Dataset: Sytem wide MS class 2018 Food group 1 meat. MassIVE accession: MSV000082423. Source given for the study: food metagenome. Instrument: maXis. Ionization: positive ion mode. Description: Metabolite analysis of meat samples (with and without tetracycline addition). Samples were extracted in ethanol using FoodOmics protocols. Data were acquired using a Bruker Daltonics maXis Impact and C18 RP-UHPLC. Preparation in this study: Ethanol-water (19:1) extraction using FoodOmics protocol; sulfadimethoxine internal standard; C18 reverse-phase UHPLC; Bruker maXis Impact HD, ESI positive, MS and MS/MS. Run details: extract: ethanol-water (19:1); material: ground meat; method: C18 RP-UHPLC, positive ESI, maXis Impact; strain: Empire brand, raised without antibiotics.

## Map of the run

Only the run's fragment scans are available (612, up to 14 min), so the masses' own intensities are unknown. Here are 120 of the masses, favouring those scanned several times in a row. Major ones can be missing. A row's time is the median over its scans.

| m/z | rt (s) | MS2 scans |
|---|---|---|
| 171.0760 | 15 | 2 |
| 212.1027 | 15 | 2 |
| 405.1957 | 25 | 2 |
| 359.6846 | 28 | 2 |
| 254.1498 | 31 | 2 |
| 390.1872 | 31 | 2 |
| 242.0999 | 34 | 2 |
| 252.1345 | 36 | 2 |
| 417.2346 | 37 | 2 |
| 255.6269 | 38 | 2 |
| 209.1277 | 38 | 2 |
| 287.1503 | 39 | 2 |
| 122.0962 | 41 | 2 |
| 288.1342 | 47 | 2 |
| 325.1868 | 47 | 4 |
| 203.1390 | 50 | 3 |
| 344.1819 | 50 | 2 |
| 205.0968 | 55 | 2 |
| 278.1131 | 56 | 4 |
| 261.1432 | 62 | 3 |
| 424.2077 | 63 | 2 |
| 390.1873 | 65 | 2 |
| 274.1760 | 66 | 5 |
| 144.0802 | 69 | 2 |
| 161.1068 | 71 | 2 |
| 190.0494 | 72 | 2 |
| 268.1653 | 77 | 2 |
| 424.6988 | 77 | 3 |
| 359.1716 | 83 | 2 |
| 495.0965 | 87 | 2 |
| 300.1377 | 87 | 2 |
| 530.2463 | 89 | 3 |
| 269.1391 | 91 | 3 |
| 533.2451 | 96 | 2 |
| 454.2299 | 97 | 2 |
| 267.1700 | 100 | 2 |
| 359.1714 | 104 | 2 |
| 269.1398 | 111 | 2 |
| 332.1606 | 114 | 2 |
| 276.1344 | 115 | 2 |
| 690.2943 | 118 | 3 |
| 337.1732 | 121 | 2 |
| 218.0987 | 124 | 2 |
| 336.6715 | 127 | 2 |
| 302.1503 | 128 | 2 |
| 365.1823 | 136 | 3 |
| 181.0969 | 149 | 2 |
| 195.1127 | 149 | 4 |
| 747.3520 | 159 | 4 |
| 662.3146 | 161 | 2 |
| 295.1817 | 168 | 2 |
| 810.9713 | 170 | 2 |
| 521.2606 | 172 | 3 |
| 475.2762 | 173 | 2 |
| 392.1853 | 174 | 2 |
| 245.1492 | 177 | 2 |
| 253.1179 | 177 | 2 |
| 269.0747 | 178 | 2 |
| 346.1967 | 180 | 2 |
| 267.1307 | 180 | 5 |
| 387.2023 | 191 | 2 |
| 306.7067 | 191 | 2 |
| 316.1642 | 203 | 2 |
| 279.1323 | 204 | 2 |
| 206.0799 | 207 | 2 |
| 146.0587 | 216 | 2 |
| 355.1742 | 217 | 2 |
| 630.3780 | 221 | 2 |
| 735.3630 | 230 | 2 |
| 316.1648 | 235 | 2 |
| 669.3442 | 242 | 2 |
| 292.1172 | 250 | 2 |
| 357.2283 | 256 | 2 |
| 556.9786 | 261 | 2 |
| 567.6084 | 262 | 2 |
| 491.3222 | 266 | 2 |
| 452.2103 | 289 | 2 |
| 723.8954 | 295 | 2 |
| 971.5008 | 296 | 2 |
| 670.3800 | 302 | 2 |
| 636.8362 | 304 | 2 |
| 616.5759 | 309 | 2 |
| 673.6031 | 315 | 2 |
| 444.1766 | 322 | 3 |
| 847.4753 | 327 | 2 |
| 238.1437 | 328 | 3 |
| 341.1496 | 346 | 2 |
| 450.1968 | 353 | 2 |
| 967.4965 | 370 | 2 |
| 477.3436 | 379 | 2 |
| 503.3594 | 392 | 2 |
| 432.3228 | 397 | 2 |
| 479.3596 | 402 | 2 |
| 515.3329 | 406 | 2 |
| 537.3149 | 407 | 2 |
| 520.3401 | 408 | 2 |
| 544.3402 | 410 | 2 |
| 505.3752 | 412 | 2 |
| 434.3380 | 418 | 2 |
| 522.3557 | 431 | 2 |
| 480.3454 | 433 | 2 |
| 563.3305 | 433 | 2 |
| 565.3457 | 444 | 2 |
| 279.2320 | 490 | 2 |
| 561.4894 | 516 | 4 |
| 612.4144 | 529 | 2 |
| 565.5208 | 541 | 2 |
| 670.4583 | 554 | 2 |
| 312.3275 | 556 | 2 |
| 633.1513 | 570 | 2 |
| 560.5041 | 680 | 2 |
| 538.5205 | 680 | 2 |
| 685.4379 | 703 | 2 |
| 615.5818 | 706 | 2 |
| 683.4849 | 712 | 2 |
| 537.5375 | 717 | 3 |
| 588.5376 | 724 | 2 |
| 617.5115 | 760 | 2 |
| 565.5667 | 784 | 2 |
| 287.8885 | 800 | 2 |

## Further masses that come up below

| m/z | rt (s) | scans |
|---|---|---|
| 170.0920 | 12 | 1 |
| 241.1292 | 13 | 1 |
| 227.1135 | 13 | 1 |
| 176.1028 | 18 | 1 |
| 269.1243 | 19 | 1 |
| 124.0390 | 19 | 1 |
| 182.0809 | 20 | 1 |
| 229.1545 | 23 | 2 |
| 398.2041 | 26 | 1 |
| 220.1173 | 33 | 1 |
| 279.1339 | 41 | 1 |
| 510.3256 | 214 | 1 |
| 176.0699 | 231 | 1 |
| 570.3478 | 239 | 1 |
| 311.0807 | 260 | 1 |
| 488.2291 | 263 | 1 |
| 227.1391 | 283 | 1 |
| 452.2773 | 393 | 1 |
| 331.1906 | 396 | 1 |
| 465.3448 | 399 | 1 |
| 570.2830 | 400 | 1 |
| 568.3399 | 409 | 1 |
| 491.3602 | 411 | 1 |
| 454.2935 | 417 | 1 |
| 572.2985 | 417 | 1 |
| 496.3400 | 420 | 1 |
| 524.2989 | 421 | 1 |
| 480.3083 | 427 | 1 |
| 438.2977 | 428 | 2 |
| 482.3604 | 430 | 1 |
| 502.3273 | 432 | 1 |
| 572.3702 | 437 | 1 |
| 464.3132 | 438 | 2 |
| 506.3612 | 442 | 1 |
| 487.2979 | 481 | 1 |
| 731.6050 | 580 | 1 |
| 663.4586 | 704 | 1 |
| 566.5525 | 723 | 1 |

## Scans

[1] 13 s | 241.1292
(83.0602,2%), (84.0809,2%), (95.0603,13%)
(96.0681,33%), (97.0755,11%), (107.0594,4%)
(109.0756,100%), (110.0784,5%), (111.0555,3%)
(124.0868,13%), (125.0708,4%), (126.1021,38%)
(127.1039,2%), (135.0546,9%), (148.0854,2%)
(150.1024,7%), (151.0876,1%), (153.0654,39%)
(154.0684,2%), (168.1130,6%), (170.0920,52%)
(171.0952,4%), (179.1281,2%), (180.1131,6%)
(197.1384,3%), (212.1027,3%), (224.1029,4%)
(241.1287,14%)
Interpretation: Level 2: Anserine | C10H16N4O3 | [M+H]+ | O=C(O)C(Cc1cncn1C)NC(=O)CCN.
Annotated peaks:
  m/z 241.1287 precursor
  m/z 224.1029 C10H14N3O3+
  m/z 212.1027 C9H14N3O3+
  m/z 197.1384 C9H17N4O+
  m/z 180.1131 C9H14N3O+
  m/z 179.1281 C9H15N4+
  m/z 170.0920 C7H12N3O2+ (piece *NC(Cc1cncn1C)C(=O)O)
  m/z 168.1130 C8H14N3O+
  m/z 153.0654 C7H9N2O2+ (piece *C(Cc1cncn1C)C(=O)O)
  m/z 150.1024 C8H12N3+
  m/z 135.0546 C7H7N2O+
  m/z 126.1021 C6H12N3+
  m/z 125.0708 C6H9N2O+
  m/z 124.0868 C6H10N3+
  m/z 111.0555 C5H7N2O+
  m/z 109.0756 C6H9N2+
  m/z 107.0594 C6H7N2+
  m/z 97.0755 C5H9N2+ (piece *Cc1cncn1C)
  m/z 95.0603 C5H7N2+ (piece *Cc1cncn1C)
  m/z 83.0602 C4H7N2+ (piece *c1cncn1C)

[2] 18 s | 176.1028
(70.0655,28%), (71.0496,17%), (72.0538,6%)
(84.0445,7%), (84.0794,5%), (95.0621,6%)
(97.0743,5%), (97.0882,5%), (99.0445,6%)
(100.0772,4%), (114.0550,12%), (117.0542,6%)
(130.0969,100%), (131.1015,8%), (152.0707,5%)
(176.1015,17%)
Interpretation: Tentatively 5-Guanidino-2-hydroxypentanoic acid, N=C(N)NCCCC(O)C(=O)O (C6H13N3O3, [M+H]+). (p = 0.56).
Ranked candidates for C6H13N3O3 [M+H]+:
  5-Guanidino-2-hydroxypentanoic acid, N=C(N)NCCCC(O)C(=O)O (0.56)
  not listed (0.44)
Annotated peaks:
  m/z 176.1015 precursor
  m/z 130.0969 C5H12N3O+
  m/z 117.0542 C5H9O3+
  m/z 114.0550 C5H8NO2+
  m/z 99.0445 C5H7O2+
  m/z 84.0445 C4H6NO+
  m/z 71.0496 C4H7O+
  m/z 70.0655 C4H8N+

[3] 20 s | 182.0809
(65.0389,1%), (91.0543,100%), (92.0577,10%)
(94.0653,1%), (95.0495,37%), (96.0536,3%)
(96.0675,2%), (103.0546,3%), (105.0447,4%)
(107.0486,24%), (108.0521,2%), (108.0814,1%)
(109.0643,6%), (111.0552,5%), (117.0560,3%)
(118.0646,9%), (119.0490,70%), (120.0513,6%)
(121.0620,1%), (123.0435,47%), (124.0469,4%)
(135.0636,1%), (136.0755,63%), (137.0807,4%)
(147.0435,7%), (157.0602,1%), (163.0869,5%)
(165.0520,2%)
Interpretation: [M+H]+, C9H11NO3, NC(Cc1ccc(O)cc1)C(=O)O, Tyrosine [level 2]. Compound class: Organic acids and derivatives / Carboxylic acids and derivatives.
Annotated peaks:
  m/z 147.0435 C9H7O2+
  m/z 136.0755 C8H10NO+ tyrosine immonium
  m/z 123.0435 C7H7O2+
  m/z 119.0490 C8H7O+
  m/z 118.0646 C8H8N+
  m/z 109.0643 C7H9O+ (piece *Cc1ccc(O)cc1)
  m/z 107.0486 C7H7O+ hydroxybenzyl
  m/z 103.0546 C8H7+
  m/z 95.0495 C6H7O+ (piece *c1ccc(O)cc1)
  m/z 91.0543 C7H7+ benzyl/tropylium
  m/z 65.0389 C5H5+

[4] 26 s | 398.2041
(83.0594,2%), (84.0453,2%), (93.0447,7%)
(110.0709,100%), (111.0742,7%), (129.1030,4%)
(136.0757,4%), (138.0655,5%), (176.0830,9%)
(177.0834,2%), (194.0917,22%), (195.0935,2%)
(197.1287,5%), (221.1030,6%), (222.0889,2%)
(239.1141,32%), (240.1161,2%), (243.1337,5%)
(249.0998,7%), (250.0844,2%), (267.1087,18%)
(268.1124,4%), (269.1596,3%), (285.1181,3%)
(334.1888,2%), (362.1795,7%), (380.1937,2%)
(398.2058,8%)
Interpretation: [M+H]+ of C17H27N5O6; a weak lead is CC(C)CC(NC(=O)C(CCC(=O)O)NC(=O)C(N)Cc1cnc[nH]1)C(=O)O or something close to it. (p = 0.52). Class: Polypeptides.
Annotated peaks:
  m/z 398.2058 precursor
  m/z 362.1795 C17H24N5O4+
  m/z 267.1087 C11H15N4O4+
  m/z 243.1337 C11H19N2O4+
  m/z 239.1141 C10H15N4O3+
  m/z 197.1287 C10H17N2O2+
  m/z 194.0917 C9H12N3O2+
  m/z 138.0655 C6H8N3O+
  m/z 110.0709 C5H8N3+
  m/z 93.0447 C5H5N2+

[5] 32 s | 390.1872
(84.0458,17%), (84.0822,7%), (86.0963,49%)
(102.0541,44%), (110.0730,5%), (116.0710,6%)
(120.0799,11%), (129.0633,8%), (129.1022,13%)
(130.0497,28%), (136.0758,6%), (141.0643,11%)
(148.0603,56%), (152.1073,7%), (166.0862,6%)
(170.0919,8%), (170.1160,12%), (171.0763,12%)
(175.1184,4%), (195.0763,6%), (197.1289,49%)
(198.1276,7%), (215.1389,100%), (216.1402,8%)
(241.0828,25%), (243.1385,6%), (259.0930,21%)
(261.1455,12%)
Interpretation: [M+H]+ of C16H27N3O8; a weak lead is Glu-Leu-Glu, CC(C)CC(NC(=O)C(N)CCC(=O)O)C(=O)NC(CCC(=O)O)C(=O)O or something close to it. (p = 0.60).
Annotated peaks:
  m/z 261.1455 C11H21N2O5+
  m/z 259.0930 C10H15N2O6+
  m/z 241.0828 C10H13N2O5+
  m/z 215.1389 C10H19N2O3+
  m/z 198.1276 C14H16N+
  m/z 197.1289 C10H17N2O2+
  m/z 195.0763 C9H11N2O3+
  m/z 171.0763 C7H11N2O3+
  m/z 170.0919 C7H12N3O2+
  m/z 166.0862 C9H12NO2+
  m/z 152.1073 C9H14NO+
  m/z 148.0603 C5H10NO4+
  m/z 136.0758 C8H10NO+
  m/z 130.0497 C5H8NO3+
  m/z 129.1022 C6H13N2O+
  m/z 120.0799 C8H10N+
  m/z 116.0710 C5H10NO2+
  m/z 102.0541 C4H8NO2+
  m/z 86.0963 C5H12N+

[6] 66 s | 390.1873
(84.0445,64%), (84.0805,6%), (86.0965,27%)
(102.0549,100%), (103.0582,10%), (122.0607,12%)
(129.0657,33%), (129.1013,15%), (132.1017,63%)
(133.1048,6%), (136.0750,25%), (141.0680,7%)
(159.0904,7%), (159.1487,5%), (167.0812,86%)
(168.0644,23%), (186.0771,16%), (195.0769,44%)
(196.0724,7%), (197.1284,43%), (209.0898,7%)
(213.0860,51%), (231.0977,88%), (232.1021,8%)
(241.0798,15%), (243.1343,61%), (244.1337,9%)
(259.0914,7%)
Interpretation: [M+H]+ of C16H27N3O8; a weak lead is Glu-Glu-Ile, CCC(C)C(NC(=O)C(CCC(=O)O)NC(=O)C(N)CCC(=O)O)C(=O)O or something close to it. (p = 0.52).
Annotated peaks:
  m/z 259.0914 C10H15N2O6+
  m/z 244.1337 C15H18NO2+
  m/z 243.1343 C11H19N2O4+
  m/z 231.0977 C9H15N2O5+
  m/z 213.0860 C9H13N2O4+
  m/z 197.1284 C10H17N2O2+
  m/z 195.0769 C9H11N2O3+
  m/z 168.0644 C8H10NO3+
  m/z 167.0812 C8H11N2O2+
  m/z 159.1487 C8H19N2O+
  m/z 136.0750 C8H10NO+
  m/z 132.1017 C6H14NO2+
  m/z 129.1013 C6H13N2O+
  m/z 129.0657 C5H9N2O2+
  m/z 122.0607 C7H8NO+
  m/z 102.0549 C4H8NO2+
  m/z 86.0965 C5H12N+
  m/z 84.0805 C5H10N+
  m/z 84.0445 C4H6NO+

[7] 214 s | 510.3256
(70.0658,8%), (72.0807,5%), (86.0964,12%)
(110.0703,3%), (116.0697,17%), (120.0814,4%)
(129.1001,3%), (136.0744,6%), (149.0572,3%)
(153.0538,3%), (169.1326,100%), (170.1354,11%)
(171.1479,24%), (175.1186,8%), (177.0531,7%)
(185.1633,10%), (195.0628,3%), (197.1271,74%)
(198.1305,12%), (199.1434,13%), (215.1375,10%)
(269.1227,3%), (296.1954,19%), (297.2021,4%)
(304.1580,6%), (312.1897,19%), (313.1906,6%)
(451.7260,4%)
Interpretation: [M+H]+ of C25H43N5O6; a weak lead is CC(C)C(N)C(=O)NC(C(=O)N1CCCC1C(=O)NC(C(=O)N1CCCC1C(=O)O)C(C)C)C(C)C or something close to it. (p = 0.66). Class: Polypeptides.
Annotated peaks:
  m/z 312.1897 C15H26N3O4+
  m/z 296.1954 C15H26N3O3+
  m/z 199.1434 C10H19N2O2+
  m/z 175.1186 C6H15N4O2+
  m/z 169.1326 C9H17N2O+
  m/z 120.0814 C8H10N+
  m/z 116.0697 C5H10NO2+
  m/z 86.0964 C5H12N+
  m/z 72.0807 C4H10N+
  m/z 70.0658 C4H8N+

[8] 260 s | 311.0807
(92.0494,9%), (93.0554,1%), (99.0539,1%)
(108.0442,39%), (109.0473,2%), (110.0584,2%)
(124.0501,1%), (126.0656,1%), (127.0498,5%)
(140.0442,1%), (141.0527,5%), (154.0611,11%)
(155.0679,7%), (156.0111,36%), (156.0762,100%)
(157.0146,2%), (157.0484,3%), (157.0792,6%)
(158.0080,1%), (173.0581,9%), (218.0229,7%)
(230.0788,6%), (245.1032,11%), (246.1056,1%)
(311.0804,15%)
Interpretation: Likely Sulfadimethoxine, COc1cc(NS(=O)(=O)c2ccc(N)cc2)nc(OC)n1 (C12H14N4O4S, [M+H]+). (p = 0.79).
Ranked candidates for C12H14N4O4S [M+H]+:
  Sulfadimethoxine, COc1cc(NS(=O)(=O)c2ccc(N)cc2)nc(OC)n1 (0.79)
  sulphamoprine, COc1cc(OC)nc(NS(=O)(=O)c2ccc(N)cc2)n1 (0.09)
  Sulfadoxine, COc1ncnc(NS(=O)(=O)c2ccc(N)cc2)c1OC (0.05)
  not listed (0.07)
Annotated peaks:
  m/z 311.0804 precursor
  m/z 245.1032 C12H13N4O2+
  m/z 218.0229 C6H8N3O4S+ (piece *S(=O)(=O)Nc1cc(OC)nc(OC)n1)
  m/z 156.0762 C6H10N3O2+ (piece *Nc1cc(OC)nc(OC)n1)
  m/z 156.0111 C6H6NO2S+ (piece *S(=O)(=O)c1ccc(N)cc1)
  m/z 154.0611 C6H8N3O2+ (piece *Nc1cc(OC)nc(OC)n1)
  m/z 127.0498 C5H7N2O2+
  m/z 108.0442 C6H6NO+
  m/z 92.0494 C6H6N+ (piece *c1ccc(N)cc1)

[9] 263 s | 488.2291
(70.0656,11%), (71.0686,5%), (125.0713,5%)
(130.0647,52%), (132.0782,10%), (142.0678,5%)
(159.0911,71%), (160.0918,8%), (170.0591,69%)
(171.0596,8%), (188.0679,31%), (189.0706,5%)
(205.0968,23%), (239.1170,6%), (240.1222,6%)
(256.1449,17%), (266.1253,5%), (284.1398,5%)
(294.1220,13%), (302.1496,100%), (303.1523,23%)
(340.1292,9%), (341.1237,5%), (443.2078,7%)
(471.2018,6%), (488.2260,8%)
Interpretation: Likely NC(Cc1c[nH]c2ccccc12)C(=O)N1CCCC1C(=O)NC(Cc1c[nH]c2ccccc12)C(=O)O or a close isomer (C27H29N5O4, [M+H]+). (p = 0.74).
Annotated peaks:
  m/z 488.2260 precursor
  m/z 471.2018 C27H27N4O4+
  m/z 443.2078 C26H27N4O3+
  m/z 341.1237 C17H17N4O4+
  m/z 340.1292 C18H18N3O4+
  m/z 302.1496 C16H20N3O3+
  m/z 294.1220 C17H16N3O2+
  m/z 284.1398 C16H18N3O2+
  m/z 266.1253 C11H16N5O3+
  m/z 256.1449 C15H18N3O+
  m/z 240.1222 C12H18NO4+
  m/z 239.1170 C15H15N2O+
  m/z 205.0968 C11H13N2O2+
  m/z 188.0679 C9H8N4O+•
  m/z 170.0591 C11H8NO+
  m/z 159.0911 C10H11N2+
  m/z 130.0647 C9H8N+
  m/z 125.0713 C6H9N2O+
  m/z 70.0656 C4H8N+

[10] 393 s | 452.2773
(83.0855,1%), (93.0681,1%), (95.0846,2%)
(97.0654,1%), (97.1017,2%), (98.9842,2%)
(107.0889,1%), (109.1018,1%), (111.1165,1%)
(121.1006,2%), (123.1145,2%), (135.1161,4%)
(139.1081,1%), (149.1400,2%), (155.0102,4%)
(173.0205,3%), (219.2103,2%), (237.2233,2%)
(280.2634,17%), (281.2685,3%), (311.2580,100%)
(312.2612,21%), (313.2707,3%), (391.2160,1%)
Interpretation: Level 3: LPE 16:1 | C21H42NO7P | [M+H]+.
Annotated peaks:
  m/z 311.2580 C19H35O3+
  m/z 280.2634 C18H34NO+

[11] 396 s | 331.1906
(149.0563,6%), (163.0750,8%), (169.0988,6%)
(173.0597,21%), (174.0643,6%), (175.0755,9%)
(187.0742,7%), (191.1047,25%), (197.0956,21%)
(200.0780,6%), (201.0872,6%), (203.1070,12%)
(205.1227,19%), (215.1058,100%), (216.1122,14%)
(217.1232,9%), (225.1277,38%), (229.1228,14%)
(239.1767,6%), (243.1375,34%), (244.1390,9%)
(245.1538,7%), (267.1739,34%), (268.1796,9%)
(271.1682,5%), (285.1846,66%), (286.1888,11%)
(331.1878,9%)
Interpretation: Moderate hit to carnosol, CC(C)c1cc2c(c(O)c1O)C13CCCC(C)(C)C1CC2OC3=O; C20H26O4 as [M+H]+. The formula is firmer than the structure.
Annotated peaks:
  m/z 331.1878 precursor
  m/z 285.1846 C19H25O2+
  m/z 271.1682 C18H23O2+
  m/z 267.1739 C19H23O+
  m/z 245.1538 C16H21O2+
  m/z 243.1375 C16H19O2+
  m/z 229.1228 C15H17O2+
  m/z 225.1277 C16H17O+
  m/z 217.1232 C14H17O2+
  m/z 215.1058 C14H15O2+
  m/z 205.1227 C13H17O2+
  m/z 203.1070 C13H15O2+
  m/z 197.0956 C14H13O+
  m/z 187.0742 C12H11O2+
  m/z 175.0755 C11H11O2+
  m/z 173.0597 C11H9O2+

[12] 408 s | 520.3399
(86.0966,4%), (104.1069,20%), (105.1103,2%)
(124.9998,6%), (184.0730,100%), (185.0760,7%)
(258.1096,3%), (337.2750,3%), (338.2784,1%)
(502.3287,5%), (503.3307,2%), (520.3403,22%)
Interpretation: Lipid: LPC 18:2 (C26H50NO7P, [M+H]+).
Annotated peaks:
  m/z 520.3403 precursor
  m/z 502.3287 C26H49NO6P+
  m/z 184.0730 C5H15NO4P+
  m/z 124.9998 C2H6O4P+
  m/z 104.1069 C5H14NO+

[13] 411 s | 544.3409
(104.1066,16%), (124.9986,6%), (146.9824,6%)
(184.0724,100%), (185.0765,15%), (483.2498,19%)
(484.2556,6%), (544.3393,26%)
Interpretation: Likely the lipid LPC 20:4 (C28H50NO7P, [M+H]+). (p = 0.87).
Annotated peaks:
  m/z 544.3393 precursor
  m/z 184.0724 C5H15NO4P+
  m/z 124.9986 C2H6O4P+
  m/z 104.1066 C5H14NO+

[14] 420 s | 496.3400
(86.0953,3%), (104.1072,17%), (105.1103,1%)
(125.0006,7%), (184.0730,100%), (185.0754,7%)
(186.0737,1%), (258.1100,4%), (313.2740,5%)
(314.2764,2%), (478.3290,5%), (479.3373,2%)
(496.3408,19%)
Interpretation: LPC 16:0, C24H50NO7P, [M+H]+; lysophosphatidylcholine by its class-specific fragments. The spectrum gives chain length, not branching or attachment site.
Annotated peaks:
  m/z 496.3408 precursor
  m/z 478.3290 C24H49NO6P+
  m/z 313.2740 C19H37O3+
  m/z 184.0730 C5H15NO4P+
  m/z 125.0006 C2H6O4P+
  m/z 104.1072 C5H14NO+

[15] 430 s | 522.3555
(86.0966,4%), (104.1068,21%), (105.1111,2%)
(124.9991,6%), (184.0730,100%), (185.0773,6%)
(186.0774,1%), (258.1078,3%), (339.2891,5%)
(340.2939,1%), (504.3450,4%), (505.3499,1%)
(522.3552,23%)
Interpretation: Fragments are those of a lysophosphatidylcholine. Mass fits LPC 18:1, C26H52NO7P, as [M+H]+.
Annotated peaks:
  m/z 522.3552 precursor
  m/z 504.3450 C26H51NO6P+
  m/z 339.2891 C21H39O3+
  m/z 184.0730 C5H15NO4P+
  m/z 124.9991 C2H6O4P+
  m/z 104.1068 C5H14NO+

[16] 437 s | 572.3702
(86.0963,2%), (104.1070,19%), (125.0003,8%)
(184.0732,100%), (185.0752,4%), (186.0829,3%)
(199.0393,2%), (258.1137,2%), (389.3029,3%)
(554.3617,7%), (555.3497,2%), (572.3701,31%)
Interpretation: Level 3: LPC 22:4 | C30H54NO7P | [M+H]+.
Annotated peaks:
  m/z 572.3701 precursor
  m/z 554.3617 C30H53NO6P+
  m/z 184.0732 C5H15NO4P+
  m/z 125.0003 C2H6O4P+
  m/z 104.1070 C5H14NO+

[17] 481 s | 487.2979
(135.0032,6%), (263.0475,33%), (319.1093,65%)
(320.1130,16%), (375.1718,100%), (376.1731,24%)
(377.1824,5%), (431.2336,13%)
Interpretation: Tentatively CC(C)(C)c1cc2c(c(C(C)(C)C)c1)OP(=O)(O)Oc1c(cc(C(C)(C)C)cc1C(C)(C)C)C2 (C29H43O4P, [M+H]+). (p = 0.58). Class: Organic phosphoric acids and derivatives.
Ranked candidates for C29H43O4P [M+H]+:
  CC(C)(C)c1cc2c(c(C(C)(C)C)c1)OP(=O)(O)Oc1c(cc(C(C)(C)C)cc1C(C)(C)C)C2 (0.58)
  not listed (0.42)
Annotated peaks:
  m/z 431.2336 C25H36O4P+
  m/z 375.1718 C21H28O4P+
  m/z 319.1093 C17H20O4P+

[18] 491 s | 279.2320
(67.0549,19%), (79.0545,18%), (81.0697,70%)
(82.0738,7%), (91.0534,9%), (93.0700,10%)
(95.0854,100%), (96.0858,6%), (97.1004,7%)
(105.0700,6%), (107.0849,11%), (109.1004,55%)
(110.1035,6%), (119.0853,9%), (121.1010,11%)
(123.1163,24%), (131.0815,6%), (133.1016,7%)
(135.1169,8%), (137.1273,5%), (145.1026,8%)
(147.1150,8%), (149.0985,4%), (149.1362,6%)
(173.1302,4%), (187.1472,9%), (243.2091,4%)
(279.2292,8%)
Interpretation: FA 18:3, C18H30O2, [M+H]+ (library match). Compound class: fatty acid.
Annotated peaks:
  m/z 279.2292 precursor
  m/z 243.2091 C18H27+
  m/z 135.1169 C10H15+
  m/z 133.1016 C10H13+
  m/z 123.1163 C9H15+
  m/z 121.1010 C9H13+
  m/z 119.0853 C9H11+
  m/z 109.1004 C8H13+
  m/z 107.0849 C8H11+
  m/z 105.0700 C8H9+
  m/z 97.1004 C7H13+
  m/z 95.0854 C7H11+
  m/z 93.0700 C7H9+
  m/z 91.0534 C7H7+
  m/z 81.0697 C6H9+
  m/z 79.0545 C6H7+
  m/z 67.0549 C5H7+

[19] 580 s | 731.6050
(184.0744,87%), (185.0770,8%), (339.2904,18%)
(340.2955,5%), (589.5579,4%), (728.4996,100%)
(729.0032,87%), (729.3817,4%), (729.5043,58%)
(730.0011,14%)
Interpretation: SM 36:1;O2, C41H83N2O6P, [M+H]+; sphingomyelin by its class-specific fragments.

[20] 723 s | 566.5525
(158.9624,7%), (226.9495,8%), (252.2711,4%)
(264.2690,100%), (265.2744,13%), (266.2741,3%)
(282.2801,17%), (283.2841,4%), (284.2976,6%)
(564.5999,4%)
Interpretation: The fragments point to ceramide: Cer 18:1;O2/18:0, C36H71NO3, [M+H]+.
Annotated peaks:
  m/z 282.2801 C18H36NO+
  m/z 264.2690 C18H34N+

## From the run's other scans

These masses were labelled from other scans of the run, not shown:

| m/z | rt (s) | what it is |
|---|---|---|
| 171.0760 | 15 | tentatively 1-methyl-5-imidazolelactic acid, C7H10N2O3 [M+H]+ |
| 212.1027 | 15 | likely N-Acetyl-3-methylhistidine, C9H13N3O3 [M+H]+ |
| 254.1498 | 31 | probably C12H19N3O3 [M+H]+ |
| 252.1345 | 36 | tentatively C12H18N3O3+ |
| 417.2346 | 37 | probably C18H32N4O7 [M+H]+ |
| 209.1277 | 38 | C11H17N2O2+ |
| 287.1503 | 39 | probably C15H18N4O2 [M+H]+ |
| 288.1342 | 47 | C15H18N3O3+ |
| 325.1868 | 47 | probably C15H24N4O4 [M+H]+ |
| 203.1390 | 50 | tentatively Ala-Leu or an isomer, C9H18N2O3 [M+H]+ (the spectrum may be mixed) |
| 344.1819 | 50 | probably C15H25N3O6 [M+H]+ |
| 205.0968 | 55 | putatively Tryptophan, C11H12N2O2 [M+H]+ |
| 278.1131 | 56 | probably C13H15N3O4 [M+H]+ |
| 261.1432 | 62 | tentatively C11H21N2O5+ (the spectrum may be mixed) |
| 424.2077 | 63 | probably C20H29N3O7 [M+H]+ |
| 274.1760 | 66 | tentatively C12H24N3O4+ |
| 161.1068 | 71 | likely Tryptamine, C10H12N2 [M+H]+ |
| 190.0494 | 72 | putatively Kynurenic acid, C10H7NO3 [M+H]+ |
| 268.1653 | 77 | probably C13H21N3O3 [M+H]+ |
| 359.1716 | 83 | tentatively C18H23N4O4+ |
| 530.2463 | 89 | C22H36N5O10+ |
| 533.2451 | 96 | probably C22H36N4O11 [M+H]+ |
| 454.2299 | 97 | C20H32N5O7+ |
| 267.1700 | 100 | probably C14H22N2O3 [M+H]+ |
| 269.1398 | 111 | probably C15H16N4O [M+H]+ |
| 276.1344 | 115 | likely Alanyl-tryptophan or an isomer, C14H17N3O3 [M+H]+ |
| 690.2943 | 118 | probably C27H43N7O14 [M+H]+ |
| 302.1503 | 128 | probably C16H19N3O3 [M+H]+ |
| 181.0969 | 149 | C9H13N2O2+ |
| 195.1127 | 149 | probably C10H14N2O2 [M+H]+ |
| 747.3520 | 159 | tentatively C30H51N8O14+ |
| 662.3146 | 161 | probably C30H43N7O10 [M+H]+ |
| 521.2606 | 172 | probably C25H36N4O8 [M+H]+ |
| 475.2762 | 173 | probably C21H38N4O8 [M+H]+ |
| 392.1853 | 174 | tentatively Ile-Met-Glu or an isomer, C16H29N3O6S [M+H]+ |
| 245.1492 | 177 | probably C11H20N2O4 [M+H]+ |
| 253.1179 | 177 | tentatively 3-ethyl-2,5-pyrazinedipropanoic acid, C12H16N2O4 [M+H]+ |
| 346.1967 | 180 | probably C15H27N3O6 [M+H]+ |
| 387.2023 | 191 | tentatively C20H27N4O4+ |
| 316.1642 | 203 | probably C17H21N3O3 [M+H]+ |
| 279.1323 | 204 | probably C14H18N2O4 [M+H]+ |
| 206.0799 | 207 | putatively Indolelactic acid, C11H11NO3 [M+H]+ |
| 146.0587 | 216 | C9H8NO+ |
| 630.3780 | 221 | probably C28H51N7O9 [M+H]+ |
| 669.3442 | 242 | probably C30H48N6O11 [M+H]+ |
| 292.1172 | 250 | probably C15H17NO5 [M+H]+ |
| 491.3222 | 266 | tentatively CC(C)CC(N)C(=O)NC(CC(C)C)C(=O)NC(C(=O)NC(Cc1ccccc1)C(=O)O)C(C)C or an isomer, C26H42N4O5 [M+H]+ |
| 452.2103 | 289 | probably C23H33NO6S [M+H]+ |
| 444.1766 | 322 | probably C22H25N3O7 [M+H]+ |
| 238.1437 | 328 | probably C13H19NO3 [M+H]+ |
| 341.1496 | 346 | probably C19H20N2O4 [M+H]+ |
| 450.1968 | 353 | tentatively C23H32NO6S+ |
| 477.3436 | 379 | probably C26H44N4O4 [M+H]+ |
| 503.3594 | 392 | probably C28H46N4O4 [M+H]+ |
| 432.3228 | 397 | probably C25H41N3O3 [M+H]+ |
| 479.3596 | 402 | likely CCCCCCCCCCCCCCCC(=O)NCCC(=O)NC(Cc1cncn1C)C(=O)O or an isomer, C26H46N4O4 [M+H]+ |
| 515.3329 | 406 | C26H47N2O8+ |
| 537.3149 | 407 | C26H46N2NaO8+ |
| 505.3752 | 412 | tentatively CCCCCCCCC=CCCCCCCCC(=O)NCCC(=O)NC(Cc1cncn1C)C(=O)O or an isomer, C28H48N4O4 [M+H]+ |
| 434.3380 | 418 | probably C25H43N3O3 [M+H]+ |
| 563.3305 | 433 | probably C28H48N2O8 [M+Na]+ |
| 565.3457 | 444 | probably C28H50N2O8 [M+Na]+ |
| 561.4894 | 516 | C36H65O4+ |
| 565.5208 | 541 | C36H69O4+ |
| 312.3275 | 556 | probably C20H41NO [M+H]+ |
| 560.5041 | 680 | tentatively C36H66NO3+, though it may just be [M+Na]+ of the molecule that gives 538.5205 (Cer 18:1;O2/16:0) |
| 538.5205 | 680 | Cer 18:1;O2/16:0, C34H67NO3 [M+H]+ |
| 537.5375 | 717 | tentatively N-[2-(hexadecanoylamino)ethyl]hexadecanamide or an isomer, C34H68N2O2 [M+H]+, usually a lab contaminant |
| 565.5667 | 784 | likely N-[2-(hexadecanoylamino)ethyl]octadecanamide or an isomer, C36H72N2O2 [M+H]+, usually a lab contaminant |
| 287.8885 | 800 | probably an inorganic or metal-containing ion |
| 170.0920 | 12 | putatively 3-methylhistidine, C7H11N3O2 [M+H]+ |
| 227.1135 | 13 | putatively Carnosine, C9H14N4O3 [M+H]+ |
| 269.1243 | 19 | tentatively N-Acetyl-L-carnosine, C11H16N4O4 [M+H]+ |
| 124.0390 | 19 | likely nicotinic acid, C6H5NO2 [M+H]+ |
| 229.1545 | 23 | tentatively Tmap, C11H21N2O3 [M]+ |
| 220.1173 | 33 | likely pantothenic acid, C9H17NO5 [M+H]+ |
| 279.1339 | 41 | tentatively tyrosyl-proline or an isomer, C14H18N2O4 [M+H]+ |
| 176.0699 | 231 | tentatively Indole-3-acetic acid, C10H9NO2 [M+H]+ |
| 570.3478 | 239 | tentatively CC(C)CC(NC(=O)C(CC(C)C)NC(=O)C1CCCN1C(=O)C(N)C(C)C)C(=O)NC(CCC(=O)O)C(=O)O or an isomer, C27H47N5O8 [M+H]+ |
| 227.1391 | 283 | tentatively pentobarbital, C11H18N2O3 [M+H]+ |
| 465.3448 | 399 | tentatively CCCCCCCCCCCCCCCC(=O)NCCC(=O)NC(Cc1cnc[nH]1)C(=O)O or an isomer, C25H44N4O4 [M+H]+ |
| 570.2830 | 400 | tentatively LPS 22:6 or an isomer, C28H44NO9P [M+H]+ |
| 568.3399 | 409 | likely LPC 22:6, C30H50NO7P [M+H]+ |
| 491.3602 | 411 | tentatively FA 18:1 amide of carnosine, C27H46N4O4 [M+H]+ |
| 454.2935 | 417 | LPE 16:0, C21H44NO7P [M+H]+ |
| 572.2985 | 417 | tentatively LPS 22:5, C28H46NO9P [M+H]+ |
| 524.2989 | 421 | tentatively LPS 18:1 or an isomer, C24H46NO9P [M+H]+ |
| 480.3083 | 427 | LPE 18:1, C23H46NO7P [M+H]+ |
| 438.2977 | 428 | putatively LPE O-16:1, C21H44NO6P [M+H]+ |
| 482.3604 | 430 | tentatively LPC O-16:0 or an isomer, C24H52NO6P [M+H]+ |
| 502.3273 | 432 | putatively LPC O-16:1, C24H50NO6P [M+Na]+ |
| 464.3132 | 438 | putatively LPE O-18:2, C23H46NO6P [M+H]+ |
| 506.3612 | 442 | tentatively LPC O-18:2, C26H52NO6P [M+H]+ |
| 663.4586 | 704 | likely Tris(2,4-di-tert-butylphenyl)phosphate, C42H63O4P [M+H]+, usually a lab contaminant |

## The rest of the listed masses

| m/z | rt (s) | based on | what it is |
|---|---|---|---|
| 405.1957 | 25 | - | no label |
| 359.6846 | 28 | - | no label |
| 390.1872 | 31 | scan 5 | tentatively Glu-Leu-Glu or an isomer, C16H27N3O8 [M+H]+ |
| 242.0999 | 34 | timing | probably [M+Na]+ of the molecule that gives 220.1173 (likely pantothenic acid) |
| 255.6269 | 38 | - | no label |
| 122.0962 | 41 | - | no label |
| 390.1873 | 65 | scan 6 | tentatively Glu-Glu-Ile or an isomer, C16H27N3O8 [M+H]+ |
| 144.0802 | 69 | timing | probably [M+H-NH3]+ of the molecule that gives 161.1068 (likely Tryptamine) |
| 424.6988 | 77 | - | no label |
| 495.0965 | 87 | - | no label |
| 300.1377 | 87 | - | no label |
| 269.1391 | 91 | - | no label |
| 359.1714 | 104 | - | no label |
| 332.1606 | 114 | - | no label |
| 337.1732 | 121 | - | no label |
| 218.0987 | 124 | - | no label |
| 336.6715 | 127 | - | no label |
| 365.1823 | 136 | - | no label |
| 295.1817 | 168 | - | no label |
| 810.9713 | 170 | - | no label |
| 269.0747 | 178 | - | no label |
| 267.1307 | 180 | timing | probably [M+Na]+ of the molecule that gives 245.1492 (C11H20N2O4) |
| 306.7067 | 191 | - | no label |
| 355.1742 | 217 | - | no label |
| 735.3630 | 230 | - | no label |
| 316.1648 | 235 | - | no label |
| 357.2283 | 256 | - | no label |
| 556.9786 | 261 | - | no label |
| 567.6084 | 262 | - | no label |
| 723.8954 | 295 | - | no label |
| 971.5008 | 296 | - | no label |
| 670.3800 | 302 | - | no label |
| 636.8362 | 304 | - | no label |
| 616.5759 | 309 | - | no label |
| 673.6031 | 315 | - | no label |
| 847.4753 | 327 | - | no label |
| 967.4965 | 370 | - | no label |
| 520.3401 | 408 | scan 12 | LPC 18:2, C26H50NO7P [M+H]+ |
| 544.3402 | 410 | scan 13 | likely LPC 20:4, C28H50NO7P [M+H]+ |
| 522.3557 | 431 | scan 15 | LPC 18:1, C26H52NO7P [M+H]+ |
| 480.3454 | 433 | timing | probably [M+H]+ of the molecule that gives 502.3273 (putatively LPC O-16:1) |
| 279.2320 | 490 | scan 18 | putatively FA 18:3, C18H30O2 [M+H]+ |
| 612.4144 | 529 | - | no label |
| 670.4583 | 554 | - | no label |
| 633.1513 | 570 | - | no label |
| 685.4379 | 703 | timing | probably [M+Na]+ of the molecule that gives 663.4586 (likely Tris(2,4-di-tert-butylphenyl)phosphate), usually a lab contaminant |
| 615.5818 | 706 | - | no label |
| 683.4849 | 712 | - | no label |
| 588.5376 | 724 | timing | probably [M+Na]+ of the molecule that gives 566.5525 (Cer 18:1;O2/18:0) |
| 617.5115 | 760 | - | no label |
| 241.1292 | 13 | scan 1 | putatively Anserine, C10H16N4O3 [M+H]+ |
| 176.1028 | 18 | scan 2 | tentatively 5-Guanidino-2-hydroxypentanoic acid, C6H13N3O3 [M+H]+ |
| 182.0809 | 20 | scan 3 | putatively Tyrosine, C9H11NO3 [M+H]+ |
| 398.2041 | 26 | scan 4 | tentatively CC(C)CC(NC(=O)C(CCC(=O)O)NC(=O)C(N)Cc1cnc[nH]1)C(=O)O or an isomer, C17H27N5O6 [M+H]+ |
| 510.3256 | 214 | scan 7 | tentatively CC(C)C(N)C(=O)NC(C(=O)N1CCCC1C(=O)NC(C(=O)N1CCCC1C(=O)O)C(C)C)C(C)C or an isomer, C25H43N5O6 [M+H]+ |
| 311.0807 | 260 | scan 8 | likely Sulfadimethoxine, C12H14N4O4S [M+H]+, often an added standard |
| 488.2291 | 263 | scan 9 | likely NC(Cc1c[nH]c2ccccc12)C(=O)N1CCCC1C(=O)NC(Cc1c[nH]c2ccccc12)C(=O)O or an isomer, C27H29N5O4 [M+H]+ |
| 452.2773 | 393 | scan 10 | LPE 16:1, C21H42NO7P [M+H]+ |
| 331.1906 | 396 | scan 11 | tentatively carnosol or an isomer, C20H26O4 [M+H]+ |
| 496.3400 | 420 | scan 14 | LPC 16:0, C24H50NO7P [M+H]+ |
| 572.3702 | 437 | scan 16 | LPC 22:4, C30H54NO7P [M+H]+ |
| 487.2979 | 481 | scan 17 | tentatively CC(C)(C)c1cc2c(c(C(C)(C)C)c1)OP(=O)(O)Oc1c(cc(C(C)(C)C)cc1C(C)(C)C)C2, C29H43O4P [M+H]+, usually a lab contaminant |
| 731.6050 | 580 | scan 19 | SM 36:1;O2, C41H83N2O6P [M+H]+ |
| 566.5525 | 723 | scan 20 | Cer 18:1;O2/18:0, C36H71NO3 [M+H]+ |

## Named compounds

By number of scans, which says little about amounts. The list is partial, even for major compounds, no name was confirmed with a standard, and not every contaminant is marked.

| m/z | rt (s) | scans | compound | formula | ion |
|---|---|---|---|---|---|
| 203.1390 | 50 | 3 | tentatively Ala-Leu or an isomer (the spectrum may be mixed) | C9H18N2O3 | [M+H]+ |
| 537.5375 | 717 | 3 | tentatively N-[2-(hexadecanoylamino)ethyl]hexadecanamide or an isomer, usually a lab contaminant | C34H68N2O2 | [M+H]+ |
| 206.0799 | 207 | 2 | putatively Indolelactic acid | C11H11NO3 | [M+H]+ |
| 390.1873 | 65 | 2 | tentatively Glu-Glu-Ile or an isomer | C16H27N3O8 | [M+H]+ |
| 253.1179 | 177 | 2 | tentatively 3-ethyl-2,5-pyrazinedipropanoic acid | C12H16N2O4 | [M+H]+ |
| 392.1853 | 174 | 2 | tentatively Ile-Met-Glu or an isomer | C16H29N3O6S | [M+H]+ |
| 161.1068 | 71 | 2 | likely Tryptamine | C10H12N2 | [M+H]+ |
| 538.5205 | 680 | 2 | Cer 18:1;O2/16:0 | C34H67NO3 | [M+H]+ |
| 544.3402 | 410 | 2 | likely LPC 20:4 | C28H50NO7P | [M+H]+ |
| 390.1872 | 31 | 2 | tentatively Glu-Leu-Glu or an isomer | C16H27N3O8 | [M+H]+ |
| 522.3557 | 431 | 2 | LPC 18:1 | C26H52NO7P | [M+H]+ |
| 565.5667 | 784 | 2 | likely N-[2-(hexadecanoylamino)ethyl]octadecanamide or an isomer, usually a lab contaminant | C36H72N2O2 | [M+H]+ |
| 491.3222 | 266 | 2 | tentatively CC(C)CC(N)C(=O)NC(CC(C)C)C(=O)NC(C(=O)NC(Cc1ccccc1)C(=O)O)C(C)C or an isomer | C26H42N4O5 | [M+H]+ |
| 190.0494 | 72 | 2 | putatively Kynurenic acid | C10H7NO3 | [M+H]+ |
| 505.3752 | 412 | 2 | tentatively CCCCCCCCC=CCCCCCCCC(=O)NCCC(=O)NC(Cc1cncn1C)C(=O)O or an isomer | C28H48N4O4 | [M+H]+ |
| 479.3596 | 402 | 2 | likely CCCCCCCCCCCCCCCC(=O)NCCC(=O)NC(Cc1cncn1C)C(=O)O or an isomer | C26H46N4O4 | [M+H]+ |
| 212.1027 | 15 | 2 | likely N-Acetyl-3-methylhistidine | C9H13N3O3 | [M+H]+ |
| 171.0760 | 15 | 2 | tentatively 1-methyl-5-imidazolelactic acid | C7H10N2O3 | [M+H]+ |
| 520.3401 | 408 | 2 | LPC 18:2 | C26H50NO7P | [M+H]+ |
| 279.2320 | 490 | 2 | putatively FA 18:3 | C18H30O2 | [M+H]+ |
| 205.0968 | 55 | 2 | putatively Tryptophan | C11H12N2O2 | [M+H]+ |
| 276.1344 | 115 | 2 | likely Alanyl-tryptophan or an isomer | C14H17N3O3 | [M+H]+ |
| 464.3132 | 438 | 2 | putatively LPE O-18:2 | C23H46NO6P | [M+H]+ |
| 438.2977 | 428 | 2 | putatively LPE O-16:1 | C21H44NO6P | [M+H]+ |
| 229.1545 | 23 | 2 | tentatively Tmap | C11H21N2O3 | [M]+ |
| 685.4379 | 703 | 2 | likely Tris(2,4-di-tert-butylphenyl)phosphate, usually a lab contaminant | C42H63O4P | probably [M+Na]+ |
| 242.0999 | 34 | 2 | likely pantothenic acid | C9H17NO5 | probably [M+Na]+ |
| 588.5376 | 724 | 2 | Cer 18:1;O2/18:0 | C36H71NO3 | probably [M+Na]+ |
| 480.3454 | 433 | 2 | putatively LPC O-16:1 | C24H50NO6P | probably [M+H]+ |
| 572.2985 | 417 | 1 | tentatively LPS 22:5 | C28H46NO9P | [M+H]+ |
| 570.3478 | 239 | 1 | tentatively CC(C)CC(NC(=O)C(CC(C)C)NC(=O)C1CCCN1C(=O)C(N)C(C)C)C(=O)NC(CCC(=O)O)C(=O)O or an isomer | C27H47N5O8 | [M+H]+ |
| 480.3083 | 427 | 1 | LPE 18:1 | C23H46NO7P | [M+H]+ |
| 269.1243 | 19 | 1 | tentatively N-Acetyl-L-carnosine | C11H16N4O4 | [M+H]+ |
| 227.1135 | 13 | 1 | putatively Carnosine | C9H14N4O3 | [M+H]+ |
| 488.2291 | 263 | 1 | likely NC(Cc1c[nH]c2ccccc12)C(=O)N1CCCC1C(=O)NC(Cc1c[nH]c2ccccc12)C(=O)O or an isomer | C27H29N5O4 | [M+H]+ |
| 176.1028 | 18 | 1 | tentatively 5-Guanidino-2-hydroxypentanoic acid | C6H13N3O3 | [M+H]+ |
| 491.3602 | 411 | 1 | tentatively FA 18:1 amide of carnosine | C27H46N4O4 | [M+H]+ |
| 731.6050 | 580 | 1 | SM 36:1;O2 | C41H83N2O6P | [M+H]+ |
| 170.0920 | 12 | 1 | putatively 3-methylhistidine | C7H11N3O2 | [M+H]+ |
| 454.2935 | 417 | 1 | LPE 16:0 | C21H44NO7P | [M+H]+ |
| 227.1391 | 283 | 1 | tentatively pentobarbital | C11H18N2O3 | [M+H]+ |
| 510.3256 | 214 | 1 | tentatively CC(C)C(N)C(=O)NC(C(=O)N1CCCC1C(=O)NC(C(=O)N1CCCC1C(=O)O)C(C)C)C(C)C or an isomer | C25H43N5O6 | [M+H]+ |
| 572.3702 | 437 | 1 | LPC 22:4 | C30H54NO7P | [M+H]+ |
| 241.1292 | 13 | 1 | putatively Anserine | C10H16N4O3 | [M+H]+ |
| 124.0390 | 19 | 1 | likely nicotinic acid | C6H5NO2 | [M+H]+ |
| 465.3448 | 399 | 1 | tentatively CCCCCCCCCCCCCCCC(=O)NCCC(=O)NC(Cc1cnc[nH]1)C(=O)O or an isomer | C25H44N4O4 | [M+H]+ |
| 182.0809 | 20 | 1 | putatively Tyrosine | C9H11NO3 | [M+H]+ |
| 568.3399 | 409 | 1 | likely LPC 22:6 | C30H50NO7P | [M+H]+ |
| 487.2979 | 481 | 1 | tentatively CC(C)(C)c1cc2c(c(C(C)(C)C)c1)OP(=O)(O)Oc1c(cc(C(C)(C)C)cc1C(C)(C)C)C2, usually a lab contaminant | C29H43O4P | [M+H]+ |
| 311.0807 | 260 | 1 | likely Sulfadimethoxine, often an added standard | C12H14N4O4S | [M+H]+ |
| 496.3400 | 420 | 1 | LPC 16:0 | C24H50NO7P | [M+H]+ |
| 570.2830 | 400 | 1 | tentatively LPS 22:6 or an isomer | C28H44NO9P | [M+H]+ |
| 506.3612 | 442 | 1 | tentatively LPC O-18:2 | C26H52NO6P | [M+H]+ |
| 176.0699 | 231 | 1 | tentatively Indole-3-acetic acid | C10H9NO2 | [M+H]+ |
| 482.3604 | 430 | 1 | tentatively LPC O-16:0 or an isomer | C24H52NO6P | [M+H]+ |
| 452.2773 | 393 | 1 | LPE 16:1 | C21H42NO7P | [M+H]+ |
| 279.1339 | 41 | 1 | tentatively tyrosyl-proline or an isomer | C14H18N2O4 | [M+H]+ |
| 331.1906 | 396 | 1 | tentatively carnosol or an isomer | C20H26O4 | [M+H]+ |
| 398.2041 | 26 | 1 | tentatively CC(C)CC(NC(=O)C(CCC(=O)O)NC(=O)C(N)Cc1cnc[nH]1)C(=O)O or an isomer | C17H27N5O6 | [M+H]+ |
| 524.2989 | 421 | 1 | tentatively LPS 18:1 or an isomer | C24H46NO9P | [M+H]+ |